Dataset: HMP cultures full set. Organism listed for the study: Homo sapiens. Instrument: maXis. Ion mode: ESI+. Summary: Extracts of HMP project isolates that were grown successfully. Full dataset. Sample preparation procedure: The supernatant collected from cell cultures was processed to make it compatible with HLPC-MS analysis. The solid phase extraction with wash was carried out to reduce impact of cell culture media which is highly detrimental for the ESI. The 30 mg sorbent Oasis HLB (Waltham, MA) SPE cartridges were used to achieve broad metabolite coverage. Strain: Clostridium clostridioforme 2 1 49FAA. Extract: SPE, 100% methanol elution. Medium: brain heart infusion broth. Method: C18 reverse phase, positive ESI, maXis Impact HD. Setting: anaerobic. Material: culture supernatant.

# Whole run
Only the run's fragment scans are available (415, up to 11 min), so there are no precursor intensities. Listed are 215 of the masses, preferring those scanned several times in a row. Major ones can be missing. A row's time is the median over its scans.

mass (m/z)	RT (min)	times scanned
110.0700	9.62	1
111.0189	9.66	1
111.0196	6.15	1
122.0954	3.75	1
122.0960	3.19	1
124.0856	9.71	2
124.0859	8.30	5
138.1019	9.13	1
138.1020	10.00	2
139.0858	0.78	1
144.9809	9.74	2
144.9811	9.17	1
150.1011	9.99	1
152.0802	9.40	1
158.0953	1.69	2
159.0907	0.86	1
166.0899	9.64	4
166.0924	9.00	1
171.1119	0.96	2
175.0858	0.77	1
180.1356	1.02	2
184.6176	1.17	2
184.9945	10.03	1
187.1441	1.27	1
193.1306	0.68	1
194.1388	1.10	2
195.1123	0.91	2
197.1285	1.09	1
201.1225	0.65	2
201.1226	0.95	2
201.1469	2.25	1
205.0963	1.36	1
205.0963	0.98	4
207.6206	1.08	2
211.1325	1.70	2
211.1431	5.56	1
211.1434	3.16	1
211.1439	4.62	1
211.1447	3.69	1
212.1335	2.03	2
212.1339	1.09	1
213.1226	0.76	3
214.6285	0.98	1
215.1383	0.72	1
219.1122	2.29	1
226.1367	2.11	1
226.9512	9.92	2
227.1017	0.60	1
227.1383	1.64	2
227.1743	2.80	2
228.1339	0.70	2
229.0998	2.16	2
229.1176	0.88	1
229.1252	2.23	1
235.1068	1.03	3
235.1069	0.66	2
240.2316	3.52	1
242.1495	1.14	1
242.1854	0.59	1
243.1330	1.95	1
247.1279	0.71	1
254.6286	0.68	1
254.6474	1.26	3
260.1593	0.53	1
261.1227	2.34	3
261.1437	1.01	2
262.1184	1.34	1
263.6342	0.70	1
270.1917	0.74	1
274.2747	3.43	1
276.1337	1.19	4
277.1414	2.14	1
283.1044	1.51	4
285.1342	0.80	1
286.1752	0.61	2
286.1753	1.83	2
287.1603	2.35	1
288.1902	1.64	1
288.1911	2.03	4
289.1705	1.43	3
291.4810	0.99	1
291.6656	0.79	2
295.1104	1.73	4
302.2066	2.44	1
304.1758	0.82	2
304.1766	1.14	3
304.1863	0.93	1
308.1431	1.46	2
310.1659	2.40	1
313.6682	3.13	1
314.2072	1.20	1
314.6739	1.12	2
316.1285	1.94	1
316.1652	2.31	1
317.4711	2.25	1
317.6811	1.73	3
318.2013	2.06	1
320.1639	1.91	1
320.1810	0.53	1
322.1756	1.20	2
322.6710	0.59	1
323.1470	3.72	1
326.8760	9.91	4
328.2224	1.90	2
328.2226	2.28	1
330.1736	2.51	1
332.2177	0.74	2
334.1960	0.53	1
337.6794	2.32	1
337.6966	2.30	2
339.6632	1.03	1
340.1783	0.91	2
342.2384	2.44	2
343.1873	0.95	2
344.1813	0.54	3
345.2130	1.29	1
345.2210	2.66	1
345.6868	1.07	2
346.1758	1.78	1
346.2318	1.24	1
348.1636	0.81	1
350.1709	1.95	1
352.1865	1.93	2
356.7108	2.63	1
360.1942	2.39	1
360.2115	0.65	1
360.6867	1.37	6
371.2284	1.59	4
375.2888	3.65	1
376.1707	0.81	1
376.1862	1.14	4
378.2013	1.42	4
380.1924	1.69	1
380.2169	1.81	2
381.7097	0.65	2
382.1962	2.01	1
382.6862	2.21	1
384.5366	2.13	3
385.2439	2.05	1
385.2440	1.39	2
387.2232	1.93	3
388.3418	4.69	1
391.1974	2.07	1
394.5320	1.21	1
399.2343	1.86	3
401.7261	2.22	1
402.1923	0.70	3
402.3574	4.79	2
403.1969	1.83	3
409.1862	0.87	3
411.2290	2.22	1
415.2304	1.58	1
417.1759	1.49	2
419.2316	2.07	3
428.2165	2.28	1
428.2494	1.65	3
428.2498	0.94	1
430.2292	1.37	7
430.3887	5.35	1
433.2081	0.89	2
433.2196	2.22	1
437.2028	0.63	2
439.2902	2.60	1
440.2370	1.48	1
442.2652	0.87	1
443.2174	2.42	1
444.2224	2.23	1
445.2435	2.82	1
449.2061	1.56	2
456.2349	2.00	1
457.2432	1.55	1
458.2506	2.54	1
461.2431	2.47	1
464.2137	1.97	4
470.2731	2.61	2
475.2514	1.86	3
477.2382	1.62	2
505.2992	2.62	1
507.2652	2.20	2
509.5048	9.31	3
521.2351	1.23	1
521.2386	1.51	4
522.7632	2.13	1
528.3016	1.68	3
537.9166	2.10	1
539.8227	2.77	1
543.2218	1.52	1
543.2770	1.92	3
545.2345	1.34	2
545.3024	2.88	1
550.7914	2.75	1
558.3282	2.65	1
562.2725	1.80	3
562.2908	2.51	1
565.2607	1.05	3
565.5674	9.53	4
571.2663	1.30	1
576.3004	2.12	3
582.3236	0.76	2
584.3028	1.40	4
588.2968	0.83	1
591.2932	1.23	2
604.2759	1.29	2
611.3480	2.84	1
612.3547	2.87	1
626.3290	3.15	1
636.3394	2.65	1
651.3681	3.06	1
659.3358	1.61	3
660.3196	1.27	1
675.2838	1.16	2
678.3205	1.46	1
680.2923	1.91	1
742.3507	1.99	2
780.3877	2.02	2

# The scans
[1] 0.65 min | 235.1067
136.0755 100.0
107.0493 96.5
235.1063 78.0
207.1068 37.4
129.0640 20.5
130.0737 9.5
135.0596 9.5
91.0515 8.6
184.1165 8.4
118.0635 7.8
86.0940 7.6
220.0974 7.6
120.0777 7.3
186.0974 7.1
[M+H]+ of C12H14N2O3; a weak lead is cyclo(L-Tyr-Ala), CC1NC(=O)C(Cc2ccc(O)cc2)NC1=O or something close to it. Confidence 0.64. Class: Carboxylic acids and derivatives. This scan alone may not settle the call.
Peak formulas, by exact mass:
  m/z 235.1063 C12H15N2O3+ precursor
  m/z 136.0755 C8H10NO+ (C4H5NO2 lost)
  m/z 107.0493 C7H7O+ (C5H8N2O2 lost)

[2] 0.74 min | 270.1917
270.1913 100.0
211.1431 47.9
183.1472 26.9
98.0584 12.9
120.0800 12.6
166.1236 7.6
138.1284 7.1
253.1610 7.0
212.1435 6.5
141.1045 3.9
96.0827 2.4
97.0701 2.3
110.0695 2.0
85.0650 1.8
[M+H]+ of C12H23N5O2; a weak lead is cyclo(L-Leu-Arg), CC(C)CC1NC(=O)C(CCCNC(=N)N)NC1=O or something close to it. Confidence 0.51. Class: Carboxylic acids and derivatives.
Chance of each structure for C12H23N5O2 [M+H]+:
  cyclo(L-Leu-Arg), CC(C)CC1NC(=O)C(CCCNC(=N)N)NC1=O: 0.44
  CCC(C)C1NC(=O)C(CCCNC(=N)N)NC1=O (in silico): 0.07
  none of these: 0.49
Peak formulas, by exact mass:
  m/z 270.1913 C12H24N5O2+ precursor
  m/z 211.1431 C11H19N2O2+ (CH5N3 lost)
  m/z 138.1284 C9H16N+ (C3H8N4O2 lost)

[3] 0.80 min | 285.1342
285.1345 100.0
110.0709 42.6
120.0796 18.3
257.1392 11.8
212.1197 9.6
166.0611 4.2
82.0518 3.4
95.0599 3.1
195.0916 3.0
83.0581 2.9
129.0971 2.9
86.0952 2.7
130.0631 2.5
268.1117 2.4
[M+H]+ of C15H16N4O2; a weak lead is CYCLO(-HIS-PHE), O=C1NC(Cc2cnc[nH]2)C(=O)NC1Cc1ccccc1 or something close to it. Confidence 0.69.
Peak formulas, by exact mass:
  m/z 285.1345 C15H17N4O2+ precursor
  m/z 257.1392 C14H17N4O+ (CO lost)
  m/z 195.0916 C13H11N2+ (C2H6N2O2 lost)
  m/z 166.0611 C7H8N3O2+ (C8H9N lost)
  m/z 110.0709 C5H8N3+ (C10H9NO2 lost)
  m/z 95.0599 C5H7N2+ (C10H10N2O2 lost)
  m/z 86.0952 C5H12N+ (C10H5N3O2 lost)

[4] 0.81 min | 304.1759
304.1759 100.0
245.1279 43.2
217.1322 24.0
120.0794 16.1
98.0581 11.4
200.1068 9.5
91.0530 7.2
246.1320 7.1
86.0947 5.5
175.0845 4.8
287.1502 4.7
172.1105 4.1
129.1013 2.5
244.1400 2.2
Likely N=C(N)NCCCC1NC(=O)C(Cc2ccccc2)NC1=O or a close isomer (C15H21N5O2, [M+H]+). Confidence 0.77.
Peak formulas, by exact mass:
  m/z 304.1759 C15H22N5O2+ precursor
  m/z 287.1502 C15H19N4O2+ (NH3 lost)
  m/z 245.1279 C14H17N2O2+ (CH5N3 lost)
  m/z 217.1322 C13H17N2O+ (C2H5N3O lost)
  m/z 200.1068 C13H14NO+ (C2H8N4O lost)
  m/z 175.0845 C8H9N5+•
  m/z 172.1105 C12H14N+ (C3H8N4O2 lost)
  m/z 91.0530 C7H7+

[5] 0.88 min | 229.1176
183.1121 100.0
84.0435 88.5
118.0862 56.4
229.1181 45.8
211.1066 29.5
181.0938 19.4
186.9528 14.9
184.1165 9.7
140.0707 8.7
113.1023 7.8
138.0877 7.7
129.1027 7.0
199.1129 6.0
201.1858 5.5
[M+H]+ of C10H16N2O4; a weak lead is Pyroglutamylvaline, CC(C)C(NC(=O)C1CCC(=O)N1)C(=O)O or something close to it. Confidence 0.58. Class: Carboxylic acids and derivatives.
Chance of each structure for C10H16N2O4 [M+H]+:
  Pyroglutamylvaline, CC(C)C(NC(=O)C1CCC(=O)N1)C(=O)O: 0.43
  none of these: 0.57
Peak formulas, by exact mass:
  m/z 229.1181 C10H17N2O4+ precursor
  m/z 211.1066 C10H15N2O3+ (H2O lost)
  m/z 183.1121 C9H15N2O2+ (CH2O2 lost)
  m/z 140.0707 C7H10NO2+ (C3H7NO2 lost)
  m/z 118.0862 C5H12NO2+ (C5H5NO2 lost)
  m/z 84.0435 C4H6NO+ (C6H11NO3 lost)

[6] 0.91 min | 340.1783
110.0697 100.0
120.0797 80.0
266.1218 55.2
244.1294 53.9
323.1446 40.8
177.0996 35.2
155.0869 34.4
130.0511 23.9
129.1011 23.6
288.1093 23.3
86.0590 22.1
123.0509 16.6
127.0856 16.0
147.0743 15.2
Likely Alogliptin, Cn1c(=O)cc(N2CCCC(N)C2)n(Cc2ccccc2C#N)c1=O or a close isomer (C18H21N5O2, [M+H]+). This scan alone may not settle the call. Confidence 0.73.
Chance of each structure for C18H21N5O2 [M+H]+:
  Alogliptin, Cn1c(=O)cc(N2CCCC(N)C2)n(Cc2ccccc2C#N)c1=O: 0.44
  none of these: 0.56
Peak formulas, by exact mass:
  m/z 244.1294 C13H16N4O+•
  m/z 177.0996 C8H11N5+•
  m/z 130.0511 C8H6N2+•
  m/z 127.0856 C6H11N2O+
  m/z 110.0697 C5H8N3+
  m/z 86.0590 C4H8NO+

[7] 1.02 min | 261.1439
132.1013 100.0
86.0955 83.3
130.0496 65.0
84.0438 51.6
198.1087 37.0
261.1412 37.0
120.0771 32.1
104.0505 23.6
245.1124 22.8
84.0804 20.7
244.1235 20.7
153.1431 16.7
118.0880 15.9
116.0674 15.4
[M+H]+ of C11H20N2O5; a weak lead is gamma-Glutamylleucine, CC(C)CC(NC(=O)CCC(N)C(=O)O)C(=O)O or something close to it. Confidence 0.58. Class: Carboxylic acids and derivatives.
Chance of each structure for C11H20N2O5 [M+H]+:
  gamma-Glutamylleucine, CC(C)CC(NC(=O)CCC(N)C(=O)O)C(=O)O: 0.41
  gamma-Glu-Ile, CCC(C)C(NC(=O)CCC(N)C(=O)O)C(=O)O: 0.24
  Glu-Leu, CC(C)CC(NC(=O)C(N)CCC(=O)O)C(=O)O: 0.04
  2-[[(4S)-4-amino-4-carboxybutanoyl]amino]hexanoic acid, CCCCC(NC(=O)CCC(N)C(=O)O)C(=O)O: 0.04
  none of these: 0.27
Peak formulas, by exact mass:
  m/z 261.1412 C11H21N2O5+ precursor
  m/z 245.1124 C10H17N2O5+ (CH4 lost)
  m/z 132.1013 C6H14NO2+ (C5H7NO3 lost)
  m/z 130.0496 C5H8NO3+ (C6H13NO2 lost)
  m/z 86.0955 C5H12N+ (C6H9NO5 lost)
  m/z 84.0804 C5H10N+ (C6H11NO5 lost)
  m/z 84.0438 C4H6NO+ (C7H15NO4 lost)

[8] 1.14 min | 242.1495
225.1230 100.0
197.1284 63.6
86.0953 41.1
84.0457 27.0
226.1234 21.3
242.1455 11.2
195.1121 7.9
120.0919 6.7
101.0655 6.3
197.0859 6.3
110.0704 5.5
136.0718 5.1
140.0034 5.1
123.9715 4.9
[M+H]+ of C11H19N3O3; a weak lead is CC(C)CC1NC(=O)C(CCC(N)=O)NC1=O or something close to it. Confidence 0.66. Class: Carboxylic acids and derivatives.
Peak formulas, by exact mass:
  m/z 225.1230 C11H17N2O3+ (NH3 lost)
  m/z 197.1284 C10H17N2O2+ (CH3NO lost)
  m/z 195.1121 C10H15N2O2+ (CH5NO lost)
  m/z 136.0718 C3H10N3O3+ (C8H10 lost)
  m/z 110.0704 C5H8N3+ (C6H12O3 lost)
  m/z 86.0953 C5H12N+ (C6H8N2O3 lost)

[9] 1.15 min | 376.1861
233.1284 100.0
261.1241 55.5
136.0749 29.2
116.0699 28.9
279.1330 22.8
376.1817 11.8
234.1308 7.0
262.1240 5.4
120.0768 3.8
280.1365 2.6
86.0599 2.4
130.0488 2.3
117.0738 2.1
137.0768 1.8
Likely Pro-Tyr-Pro, O=C(NC(Cc1ccc(O)cc1)C(=O)N1CCCC1C(=O)O)C1CCCN1 or a close isomer (C19H25N3O5, [M+H]+). Confidence 0.74.
Peak formulas, by exact mass:
  m/z 279.1330 C14H19N2O4+ (C5H7NO lost)
  m/z 261.1241 C14H17N2O3+ (C5H9NO2 lost)
  m/z 233.1284 C13H17N2O2+ (C6H9NO3 lost)
  m/z 136.0749 C8H10NO+
  m/z 116.0699 C5H10NO2+

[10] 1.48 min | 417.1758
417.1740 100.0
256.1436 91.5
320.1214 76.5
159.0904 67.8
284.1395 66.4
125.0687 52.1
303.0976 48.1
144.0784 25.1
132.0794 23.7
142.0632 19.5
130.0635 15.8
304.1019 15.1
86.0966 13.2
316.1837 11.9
Likely O=C(O)CC(NC(=O)C(Cc1c[nH]c2ccccc12)NC(=O)C1CCCN1)C(=O)O or a close isomer (C20H24N4O6, [M+H]+). Confidence 0.76.
Peak formulas, by exact mass:
  m/z 417.1740 C20H25N4O6+ precursor
  m/z 320.1214 C15H18N3O5+ (C5H7NO lost)
  m/z 303.0976 C15H15N2O5+ (C5H10N2O lost)
  m/z 284.1395 C16H18N3O2+ (C4H7NO4 lost)
  m/z 256.1436 C15H18N3O+ (C5H7NO5 lost)
  m/z 159.0904 C10H11N2+
  m/z 132.0794 C9H10N+
  m/z 86.0966 C5H12N+

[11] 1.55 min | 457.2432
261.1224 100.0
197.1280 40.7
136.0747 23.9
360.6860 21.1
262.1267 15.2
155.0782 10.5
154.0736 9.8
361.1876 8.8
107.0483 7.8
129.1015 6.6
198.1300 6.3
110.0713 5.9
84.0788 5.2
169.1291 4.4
[M+H]+ of C24H32N4O5; a weak lead is Mabetailiamide, CC(C)C1NC(=O)C2CCCN2C(=O)C(Cc2ccc(O)cc2)NC(=O)C2CCCN2C1=O or something close to it. Confidence 0.54. Class: Carboxylic acids and derivatives.
Peak formulas, by exact mass:
  m/z 261.1224 C14H17N2O3+ (C10H16N2O2 lost)
  m/z 197.1280 C10H17N2O2+
  m/z 136.0747 C8H10NO+
  m/z 110.0713 C5H8N3+
  m/z 107.0483 C7H7O+

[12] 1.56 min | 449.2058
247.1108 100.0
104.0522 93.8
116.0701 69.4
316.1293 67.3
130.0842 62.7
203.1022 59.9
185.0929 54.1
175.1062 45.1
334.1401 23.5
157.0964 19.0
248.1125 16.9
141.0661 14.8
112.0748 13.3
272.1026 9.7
Likely CSCCC(NC(=O)C(NC(=O)C(N)C(C)O)C(C)O)C(=O)N1CCCC1C(=O)O or a close isomer (C18H32N4O7S, [M+H]+). Confidence 0.78.
Peak formulas, by exact mass:
  m/z 247.1108 C10H19N2O3S+
  m/z 203.1022 C8H15N2O4+
  m/z 185.0929 C8H13N2O3+
  m/z 175.1062 C7H15N2O3+
  m/z 157.0964 C7H13N2O2+
  m/z 141.0661 C6H9N2O2+
  m/z 116.0701 C5H10NO2+
  m/z 112.0748 C6H10NO+
  m/z 104.0522 C4H10NS+

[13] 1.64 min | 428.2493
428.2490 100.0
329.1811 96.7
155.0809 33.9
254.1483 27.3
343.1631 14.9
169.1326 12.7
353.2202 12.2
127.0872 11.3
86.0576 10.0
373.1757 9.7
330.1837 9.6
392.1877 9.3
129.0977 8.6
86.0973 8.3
Likely CC(C)C(N)C(=O)N1CCCC1C(=O)NCC(=O)NC(C(=O)NCC(=O)O)C(C)C or a close isomer (C19H33N5O6, [M+H]+). Confidence 0.73. Class: Polypeptides.
Peak formulas, by exact mass:
  m/z 428.2490 C19H34N5O6+ precursor
  m/z 329.1811 C14H25N4O5+ (C5H9NO lost)
  m/z 254.1483 C12H20N3O3+ (C7H14N2O3 lost)
  m/z 169.1326 C9H17N2O+
  m/z 155.0809 C7H11N2O2+
  m/z 127.0872 C6H11N2O+
  m/z 86.0973 C5H12N+

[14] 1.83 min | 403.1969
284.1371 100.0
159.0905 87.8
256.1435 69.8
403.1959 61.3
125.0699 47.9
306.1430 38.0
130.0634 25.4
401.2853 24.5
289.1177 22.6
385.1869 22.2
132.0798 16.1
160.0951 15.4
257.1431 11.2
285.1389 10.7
[M+H]+ of C20H26N4O5; a weak lead is CC(O)C(NC(=O)C(Cc1c[nH]c2ccccc12)NC(=O)C1CCCN1)C(=O)O or something close to it. Confidence 0.67. Class: Carboxylic acids and derivatives.
Peak formulas, by exact mass:
  m/z 403.1959 C20H27N4O5+ precursor
  m/z 385.1869 C20H25N4O4+ (H2O lost)
  m/z 306.1430 C15H20N3O4+ (C5H7NO lost)
  m/z 289.1177 C15H17N2O4+ (C5H10N2O lost)
  m/z 284.1371 C16H18N3O2+ (C4H9NO3 lost)
  m/z 256.1435 C15H18N3O+ (C5H9NO4 lost)
  m/z 159.0905 C10H11N2+
  m/z 132.0798 C9H10N+
  m/z 125.0699 C6H9N2O+

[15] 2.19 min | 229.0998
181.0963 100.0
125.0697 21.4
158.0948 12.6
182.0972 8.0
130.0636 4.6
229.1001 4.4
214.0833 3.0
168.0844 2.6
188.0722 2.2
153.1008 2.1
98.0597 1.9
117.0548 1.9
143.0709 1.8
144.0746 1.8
[M+H]+ of C10H16N2O2S; a weak lead is cyclo(methionylpropyl), CSCCC1NC(=O)C2CCCN2C1=O or something close to it. Confidence 0.64. Class: Carboxylic acids and derivatives.
Peak formulas, by exact mass:
  m/z 229.1001 C10H17N2O2S+ precursor
  m/z 181.0963 C9H13N2O2+ (CH4S lost)
  m/z 130.0636 C9H8N+
  m/z 125.0697 C6H9N2O+ (C4H8OS lost)

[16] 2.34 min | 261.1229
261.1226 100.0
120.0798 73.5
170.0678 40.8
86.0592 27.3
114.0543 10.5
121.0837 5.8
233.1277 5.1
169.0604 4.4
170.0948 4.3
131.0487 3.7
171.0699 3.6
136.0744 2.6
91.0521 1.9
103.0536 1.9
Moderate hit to cyclo(Phe-4-Hyp), c1ccc(CC2NC(=O)C3CC(O)CN3C2=O)cc1; C14H16N2O3 as [M+H]+. The formula is firmer than the structure. Belongs to Organic acids and derivatives > Carboxylic acids and derivatives.
Peak formulas, by exact mass:
  m/z 261.1226 C14H17N2O3+ precursor
  m/z 233.1277 C13H17N2O2+ (CO lost)
  m/z 170.0678 C7H10N2O3+•
  m/z 131.0487 C9H7O+ (C5H10N2O2 lost)
  m/z 114.0543 C5H8NO2+ (C9H9NO lost)
  m/z 103.0536 C8H7+ (C6H10N2O3 lost)

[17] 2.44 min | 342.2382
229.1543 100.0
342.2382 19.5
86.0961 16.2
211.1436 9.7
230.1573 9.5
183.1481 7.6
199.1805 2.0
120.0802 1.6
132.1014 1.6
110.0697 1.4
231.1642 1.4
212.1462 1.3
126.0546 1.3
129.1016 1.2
Level 2: diprotin A | C17H31N3O4 | [M+H]+ | CCC(C)C(N)C(=O)N1CCCC1C(=O)NC(C(=O)O)C(C)CC A positional isomer or stereoisomer could give the same spectrum.
Peak formulas, by exact mass:
  m/z 342.2382 C17H32N3O4+ precursor
  m/z 229.1543 C11H21N2O3+ (C6H11NO lost)
  m/z 211.1436 C11H19N2O2+ (C6H13NO2 lost)
  m/z 183.1481 C10H19N2O+ (C7H13NO3 lost)
  m/z 132.1014 C6H14NO2+
  m/z 126.0546 C6H8NO2+
  m/z 86.0961 C5H12N+

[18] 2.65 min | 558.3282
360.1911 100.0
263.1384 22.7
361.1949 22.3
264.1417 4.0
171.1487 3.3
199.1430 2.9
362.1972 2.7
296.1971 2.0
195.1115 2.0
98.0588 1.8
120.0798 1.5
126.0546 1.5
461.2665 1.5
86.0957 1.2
Likely CC(C)C(N)C(=O)NC(C(=O)N1CCCC1C(=O)N1CCCC1C(=O)NC(Cc1ccccc1)C(=O)O)C(C)C or a close isomer (C29H43N5O6, [M+H]+). Confidence 0.78. Class: Polypeptides.
Peak formulas, by exact mass:
  m/z 360.1911 C19H26N3O4+ (C10H18N2O2 lost)
  m/z 263.1384 C14H19N2O3+

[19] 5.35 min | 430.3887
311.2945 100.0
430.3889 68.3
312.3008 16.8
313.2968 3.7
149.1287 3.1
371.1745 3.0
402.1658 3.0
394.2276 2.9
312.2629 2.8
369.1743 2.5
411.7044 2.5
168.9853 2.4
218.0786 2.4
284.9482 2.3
[M]+ of C25H52NO4; a weak lead is bis(2-hydroxyethyl)-methyl-(2-octadecanoyloxyethyl)azanium, CCCCCCCCCCCCCCCCCC(=O)OCC[N+](C)(CCO)CCO or something close to it. Confidence 0.59.
Peak formulas, by exact mass:
  m/z 430.3889 C25H52NO4+ precursor
  m/z 311.2945 C20H39O2+ (C5H13NO2 lost)

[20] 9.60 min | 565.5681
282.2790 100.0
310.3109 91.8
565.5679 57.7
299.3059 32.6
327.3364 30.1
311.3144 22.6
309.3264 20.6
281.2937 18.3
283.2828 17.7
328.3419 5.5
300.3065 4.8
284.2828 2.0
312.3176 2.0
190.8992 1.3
Likely N-[2-(hexadecanoylamino)ethyl]octadecanamide, CCCCCCCCCCCCCCCCCC(=O)NCCNC(=O)CCCCCCCCCCCCCCC or a close isomer (C36H72N2O2, [M+H]+). Confidence 0.73. Class: Fatty Acyls.
Peak formulas, by exact mass:
  m/z 565.5679 C36H73N2O2+ precursor
  m/z 327.3364 C20H43N2O+
  m/z 310.3109 C20H40NO+
  m/z 309.3264 C20H41N2+
  m/z 299.3059 C18H39N2O+
  m/z 282.2790 C18H36NO+
  m/z 281.2937 C18H37N2+

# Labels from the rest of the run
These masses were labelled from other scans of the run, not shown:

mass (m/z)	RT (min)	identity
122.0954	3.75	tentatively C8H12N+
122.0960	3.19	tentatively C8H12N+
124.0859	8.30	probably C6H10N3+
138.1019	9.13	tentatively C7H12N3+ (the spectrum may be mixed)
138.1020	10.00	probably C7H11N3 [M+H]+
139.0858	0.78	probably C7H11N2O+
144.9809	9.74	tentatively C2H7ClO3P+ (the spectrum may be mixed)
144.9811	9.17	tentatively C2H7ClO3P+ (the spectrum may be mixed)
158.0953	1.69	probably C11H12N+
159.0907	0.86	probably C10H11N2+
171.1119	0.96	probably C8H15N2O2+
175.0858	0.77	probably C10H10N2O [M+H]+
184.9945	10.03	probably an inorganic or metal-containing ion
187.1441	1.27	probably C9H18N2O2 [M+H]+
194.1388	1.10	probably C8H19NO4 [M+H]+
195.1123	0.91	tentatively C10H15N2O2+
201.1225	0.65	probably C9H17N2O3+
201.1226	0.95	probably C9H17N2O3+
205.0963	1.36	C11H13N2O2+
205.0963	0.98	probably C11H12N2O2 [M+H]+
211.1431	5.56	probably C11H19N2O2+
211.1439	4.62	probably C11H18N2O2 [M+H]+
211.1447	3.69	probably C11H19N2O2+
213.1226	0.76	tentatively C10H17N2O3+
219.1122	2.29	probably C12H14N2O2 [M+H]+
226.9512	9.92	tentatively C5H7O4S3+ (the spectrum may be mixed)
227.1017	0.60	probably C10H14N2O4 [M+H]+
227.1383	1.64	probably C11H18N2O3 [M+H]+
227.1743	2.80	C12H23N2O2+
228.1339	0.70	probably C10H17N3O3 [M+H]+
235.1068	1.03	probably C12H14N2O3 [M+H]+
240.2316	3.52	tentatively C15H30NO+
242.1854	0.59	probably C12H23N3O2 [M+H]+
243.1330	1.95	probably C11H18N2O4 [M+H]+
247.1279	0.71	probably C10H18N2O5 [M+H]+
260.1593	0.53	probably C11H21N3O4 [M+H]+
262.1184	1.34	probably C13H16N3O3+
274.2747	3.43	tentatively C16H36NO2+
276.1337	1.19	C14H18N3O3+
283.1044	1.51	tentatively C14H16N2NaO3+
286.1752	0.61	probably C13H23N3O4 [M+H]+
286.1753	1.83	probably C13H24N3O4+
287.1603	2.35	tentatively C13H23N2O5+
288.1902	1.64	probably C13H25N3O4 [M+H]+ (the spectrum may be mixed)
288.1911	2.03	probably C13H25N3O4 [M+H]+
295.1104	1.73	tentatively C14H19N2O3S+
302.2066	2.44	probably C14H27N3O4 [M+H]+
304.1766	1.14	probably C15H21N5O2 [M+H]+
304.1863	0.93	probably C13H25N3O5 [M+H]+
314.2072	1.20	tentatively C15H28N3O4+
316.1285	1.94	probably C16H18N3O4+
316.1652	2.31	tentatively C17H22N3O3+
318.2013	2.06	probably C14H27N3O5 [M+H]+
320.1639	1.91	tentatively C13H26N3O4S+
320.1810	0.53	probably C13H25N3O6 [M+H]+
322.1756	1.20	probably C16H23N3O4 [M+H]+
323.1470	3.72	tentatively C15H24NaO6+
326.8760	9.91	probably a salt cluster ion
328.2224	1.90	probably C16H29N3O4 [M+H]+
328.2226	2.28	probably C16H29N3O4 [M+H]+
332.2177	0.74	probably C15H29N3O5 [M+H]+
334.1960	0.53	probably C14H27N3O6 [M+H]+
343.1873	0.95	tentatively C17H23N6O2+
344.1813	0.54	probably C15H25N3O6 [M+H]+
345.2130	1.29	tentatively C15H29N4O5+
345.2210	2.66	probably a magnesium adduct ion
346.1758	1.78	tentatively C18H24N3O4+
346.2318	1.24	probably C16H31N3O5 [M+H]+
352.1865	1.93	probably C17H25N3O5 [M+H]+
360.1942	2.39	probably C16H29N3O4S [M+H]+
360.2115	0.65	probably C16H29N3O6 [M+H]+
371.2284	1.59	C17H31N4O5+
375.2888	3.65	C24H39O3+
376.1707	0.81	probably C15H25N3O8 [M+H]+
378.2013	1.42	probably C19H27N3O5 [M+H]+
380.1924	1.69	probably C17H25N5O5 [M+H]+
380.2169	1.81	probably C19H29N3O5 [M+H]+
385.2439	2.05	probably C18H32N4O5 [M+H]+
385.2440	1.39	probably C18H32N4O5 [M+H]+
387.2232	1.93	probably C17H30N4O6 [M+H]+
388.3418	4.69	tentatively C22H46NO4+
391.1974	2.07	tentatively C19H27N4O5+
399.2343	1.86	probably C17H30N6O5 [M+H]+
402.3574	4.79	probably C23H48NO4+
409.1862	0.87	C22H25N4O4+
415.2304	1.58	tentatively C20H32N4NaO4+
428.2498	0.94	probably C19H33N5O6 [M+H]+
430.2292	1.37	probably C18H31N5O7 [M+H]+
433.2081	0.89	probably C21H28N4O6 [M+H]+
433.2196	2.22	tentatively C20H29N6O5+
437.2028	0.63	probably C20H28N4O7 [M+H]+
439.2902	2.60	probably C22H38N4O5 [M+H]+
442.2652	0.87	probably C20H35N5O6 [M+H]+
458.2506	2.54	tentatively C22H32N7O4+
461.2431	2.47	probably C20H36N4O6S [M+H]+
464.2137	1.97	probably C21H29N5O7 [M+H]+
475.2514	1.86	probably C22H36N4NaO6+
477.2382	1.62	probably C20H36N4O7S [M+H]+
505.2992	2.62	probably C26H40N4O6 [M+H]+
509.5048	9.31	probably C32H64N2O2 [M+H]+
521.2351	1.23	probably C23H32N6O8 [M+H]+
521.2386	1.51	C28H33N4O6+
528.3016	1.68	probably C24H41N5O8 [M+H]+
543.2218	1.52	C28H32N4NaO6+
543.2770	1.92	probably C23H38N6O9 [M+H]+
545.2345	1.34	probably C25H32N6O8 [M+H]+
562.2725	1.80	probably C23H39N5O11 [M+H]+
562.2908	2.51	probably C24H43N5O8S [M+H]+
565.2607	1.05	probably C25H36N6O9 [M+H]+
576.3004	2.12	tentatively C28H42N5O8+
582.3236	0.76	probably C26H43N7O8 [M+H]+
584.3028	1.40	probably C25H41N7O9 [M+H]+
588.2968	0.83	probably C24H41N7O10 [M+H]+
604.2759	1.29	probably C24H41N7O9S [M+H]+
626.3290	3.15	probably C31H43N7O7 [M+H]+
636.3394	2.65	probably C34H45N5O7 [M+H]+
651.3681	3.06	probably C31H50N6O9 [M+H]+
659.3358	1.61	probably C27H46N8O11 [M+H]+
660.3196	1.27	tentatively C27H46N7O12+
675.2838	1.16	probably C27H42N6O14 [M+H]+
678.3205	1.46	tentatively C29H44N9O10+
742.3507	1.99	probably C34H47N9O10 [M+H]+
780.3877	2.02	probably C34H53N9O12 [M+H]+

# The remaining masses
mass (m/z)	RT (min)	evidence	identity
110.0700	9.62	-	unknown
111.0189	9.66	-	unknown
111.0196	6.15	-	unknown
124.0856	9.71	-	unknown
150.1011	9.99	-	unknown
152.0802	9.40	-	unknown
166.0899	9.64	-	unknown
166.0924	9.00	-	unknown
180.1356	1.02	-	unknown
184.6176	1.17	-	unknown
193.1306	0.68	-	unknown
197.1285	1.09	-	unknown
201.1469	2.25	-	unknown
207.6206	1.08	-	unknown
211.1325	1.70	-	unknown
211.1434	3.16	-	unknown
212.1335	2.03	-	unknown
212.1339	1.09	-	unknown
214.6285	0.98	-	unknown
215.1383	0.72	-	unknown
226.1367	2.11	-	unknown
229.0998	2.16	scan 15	tentatively cyclo(methionylpropyl) or an isomer, C10H16N2O2S [M+H]+
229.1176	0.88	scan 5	tentatively Pyroglutamylvaline or an isomer, C10H16N2O4 [M+H]+
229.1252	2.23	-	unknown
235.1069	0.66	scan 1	tentatively cyclo(L-Tyr-Ala) or an isomer, C12H14N2O3 [M+H]+
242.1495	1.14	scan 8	tentatively CC(C)CC1NC(=O)C(CCC(N)=O)NC1=O or an isomer, C11H19N3O3 [M+H]+
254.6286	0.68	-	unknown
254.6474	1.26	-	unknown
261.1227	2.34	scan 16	tentatively cyclo(Phe-4-Hyp) or an isomer, C14H16N2O3 [M+H]+
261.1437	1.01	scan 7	tentatively gamma-Glutamylleucine or an isomer, C11H20N2O5 [M+H]+
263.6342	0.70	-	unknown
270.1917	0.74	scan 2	tentatively cyclo(L-Leu-Arg) or an isomer, C12H23N5O2 [M+H]+
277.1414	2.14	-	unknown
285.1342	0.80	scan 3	tentatively CYCLO(-HIS-PHE) or an isomer, C15H16N4O2 [M+H]+
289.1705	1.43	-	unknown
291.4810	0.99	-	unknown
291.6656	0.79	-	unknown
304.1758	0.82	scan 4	likely N=C(N)NCCCC1NC(=O)C(Cc2ccccc2)NC1=O or an isomer, C15H21N5O2 [M+H]+
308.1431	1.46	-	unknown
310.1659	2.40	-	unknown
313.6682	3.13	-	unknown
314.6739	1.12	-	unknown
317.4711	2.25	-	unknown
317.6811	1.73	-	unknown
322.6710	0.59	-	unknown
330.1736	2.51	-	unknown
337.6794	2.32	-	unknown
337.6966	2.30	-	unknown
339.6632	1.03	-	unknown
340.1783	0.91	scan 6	likely Alogliptin or an isomer, C18H21N5O2 [M+H]+
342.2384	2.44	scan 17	putatively diprotin A or an isomer, C17H31N3O4 [M+H]+
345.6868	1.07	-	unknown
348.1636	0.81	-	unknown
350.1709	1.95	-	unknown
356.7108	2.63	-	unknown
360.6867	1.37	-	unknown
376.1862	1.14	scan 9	likely Pro-Tyr-Pro or an isomer, C19H25N3O5 [M+H]+
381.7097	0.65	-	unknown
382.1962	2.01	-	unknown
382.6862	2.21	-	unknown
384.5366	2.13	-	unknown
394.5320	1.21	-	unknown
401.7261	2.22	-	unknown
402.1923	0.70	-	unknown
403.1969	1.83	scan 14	tentatively CC(O)C(NC(=O)C(Cc1c[nH]c2ccccc12)NC(=O)C1CCCN1)C(=O)O or an isomer, C20H26N4O5 [M+H]+
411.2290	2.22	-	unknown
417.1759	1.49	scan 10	likely O=C(O)CC(NC(=O)C(Cc1c[nH]c2ccccc12)NC(=O)C1CCCN1)C(=O)O or an isomer, C20H24N4O6 [M+H]+
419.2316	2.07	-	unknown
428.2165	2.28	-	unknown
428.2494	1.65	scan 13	likely CC(C)C(N)C(=O)N1CCCC1C(=O)NCC(=O)NC(C(=O)NCC(=O)O)C(C)C or an isomer, C19H33N5O6 [M+H]+
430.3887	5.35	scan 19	tentatively bis(2-hydroxyethyl)-methyl-(2-octadecanoyloxyethyl)azanium or an isomer, C25H52NO4 [M]+, usually a lab contaminant
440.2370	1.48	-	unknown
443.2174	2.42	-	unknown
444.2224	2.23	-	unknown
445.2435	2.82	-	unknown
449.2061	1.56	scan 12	likely CSCCC(NC(=O)C(NC(=O)C(N)C(C)O)C(C)O)C(=O)N1CCCC1C(=O)O or an isomer, C18H32N4O7S [M+H]+
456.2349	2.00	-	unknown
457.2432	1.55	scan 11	tentatively Mabetailiamide or an isomer, C24H32N4O5 [M+H]+
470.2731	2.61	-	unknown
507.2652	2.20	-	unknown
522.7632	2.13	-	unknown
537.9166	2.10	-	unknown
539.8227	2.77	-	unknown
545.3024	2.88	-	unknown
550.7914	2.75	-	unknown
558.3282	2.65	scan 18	likely CC(C)C(N)C(=O)NC(C(=O)N1CCCC1C(=O)N1CCCC1C(=O)NC(Cc1ccccc1)C(=O)O)C(C)C or an isomer, C29H43N5O6 [M+H]+
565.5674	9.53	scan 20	likely N-[2-(hexadecanoylamino)ethyl]octadecanamide or an isomer, C36H72N2O2 [M+H]+, usually a lab contaminant
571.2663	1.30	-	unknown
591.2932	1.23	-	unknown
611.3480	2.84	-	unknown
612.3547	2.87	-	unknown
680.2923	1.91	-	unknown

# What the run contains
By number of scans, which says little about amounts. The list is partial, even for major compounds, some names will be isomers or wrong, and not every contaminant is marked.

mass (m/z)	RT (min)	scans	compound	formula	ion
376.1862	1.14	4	likely Pro-Tyr-Pro or an isomer	C19H25N3O5	[M+H]+
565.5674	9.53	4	likely N-[2-(hexadecanoylamino)ethyl]octadecanamide or an isomer, usually a lab contaminant	C36H72N2O2	[M+H]+
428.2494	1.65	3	likely CC(C)C(N)C(=O)N1CCCC1C(=O)NCC(=O)NC(C(=O)NCC(=O)O)C(C)C or an isomer	C19H33N5O6	[M+H]+
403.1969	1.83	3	tentatively CC(O)C(NC(=O)C(Cc1c[nH]c2ccccc12)NC(=O)C1CCCN1)C(=O)O or an isomer	C20H26N4O5	[M+H]+
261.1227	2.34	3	tentatively cyclo(Phe-4-Hyp) or an isomer	C14H16N2O3	[M+H]+
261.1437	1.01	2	tentatively gamma-Glutamylleucine or an isomer	C11H20N2O5	[M+H]+
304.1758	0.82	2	likely N=C(N)NCCCC1NC(=O)C(Cc2ccccc2)NC1=O or an isomer	C15H21N5O2	[M+H]+
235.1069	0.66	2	tentatively cyclo(L-Tyr-Ala) or an isomer	C12H14N2O3	[M+H]+
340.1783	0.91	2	likely Alogliptin or an isomer	C18H21N5O2	[M+H]+
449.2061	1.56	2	likely CSCCC(NC(=O)C(NC(=O)C(N)C(C)O)C(C)O)C(=O)N1CCCC1C(=O)O or an isomer	C18H32N4O7S	[M+H]+
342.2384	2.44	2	putatively diprotin A or an isomer	C17H31N3O4	[M+H]+
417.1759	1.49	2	likely O=C(O)CC(NC(=O)C(Cc1c[nH]c2ccccc12)NC(=O)C1CCCN1)C(=O)O or an isomer	C20H24N4O6	[M+H]+
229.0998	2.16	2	tentatively cyclo(methionylpropyl) or an isomer	C10H16N2O2S	[M+H]+
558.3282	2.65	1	likely CC(C)C(N)C(=O)NC(C(=O)N1CCCC1C(=O)N1CCCC1C(=O)NC(Cc1ccccc1)C(=O)O)C(C)C or an isomer	C29H43N5O6	[M+H]+
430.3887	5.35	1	tentatively bis(2-hydroxyethyl)-methyl-(2-octadecanoyloxyethyl)azanium or an isomer, usually a lab contaminant	C25H52NO4	[M]+
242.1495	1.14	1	tentatively CC(C)CC1NC(=O)C(CCC(N)=O)NC1=O or an isomer	C11H19N3O3	[M+H]+
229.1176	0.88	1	tentatively Pyroglutamylvaline or an isomer	C10H16N2O4	[M+H]+
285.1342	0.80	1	tentatively CYCLO(-HIS-PHE) or an isomer	C15H16N4O2	[M+H]+
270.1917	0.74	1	tentatively cyclo(L-Leu-Arg) or an isomer	C12H23N5O2	[M+H]+
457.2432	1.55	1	tentatively Mabetailiamide or an isomer	C24H32N4O5	[M+H]+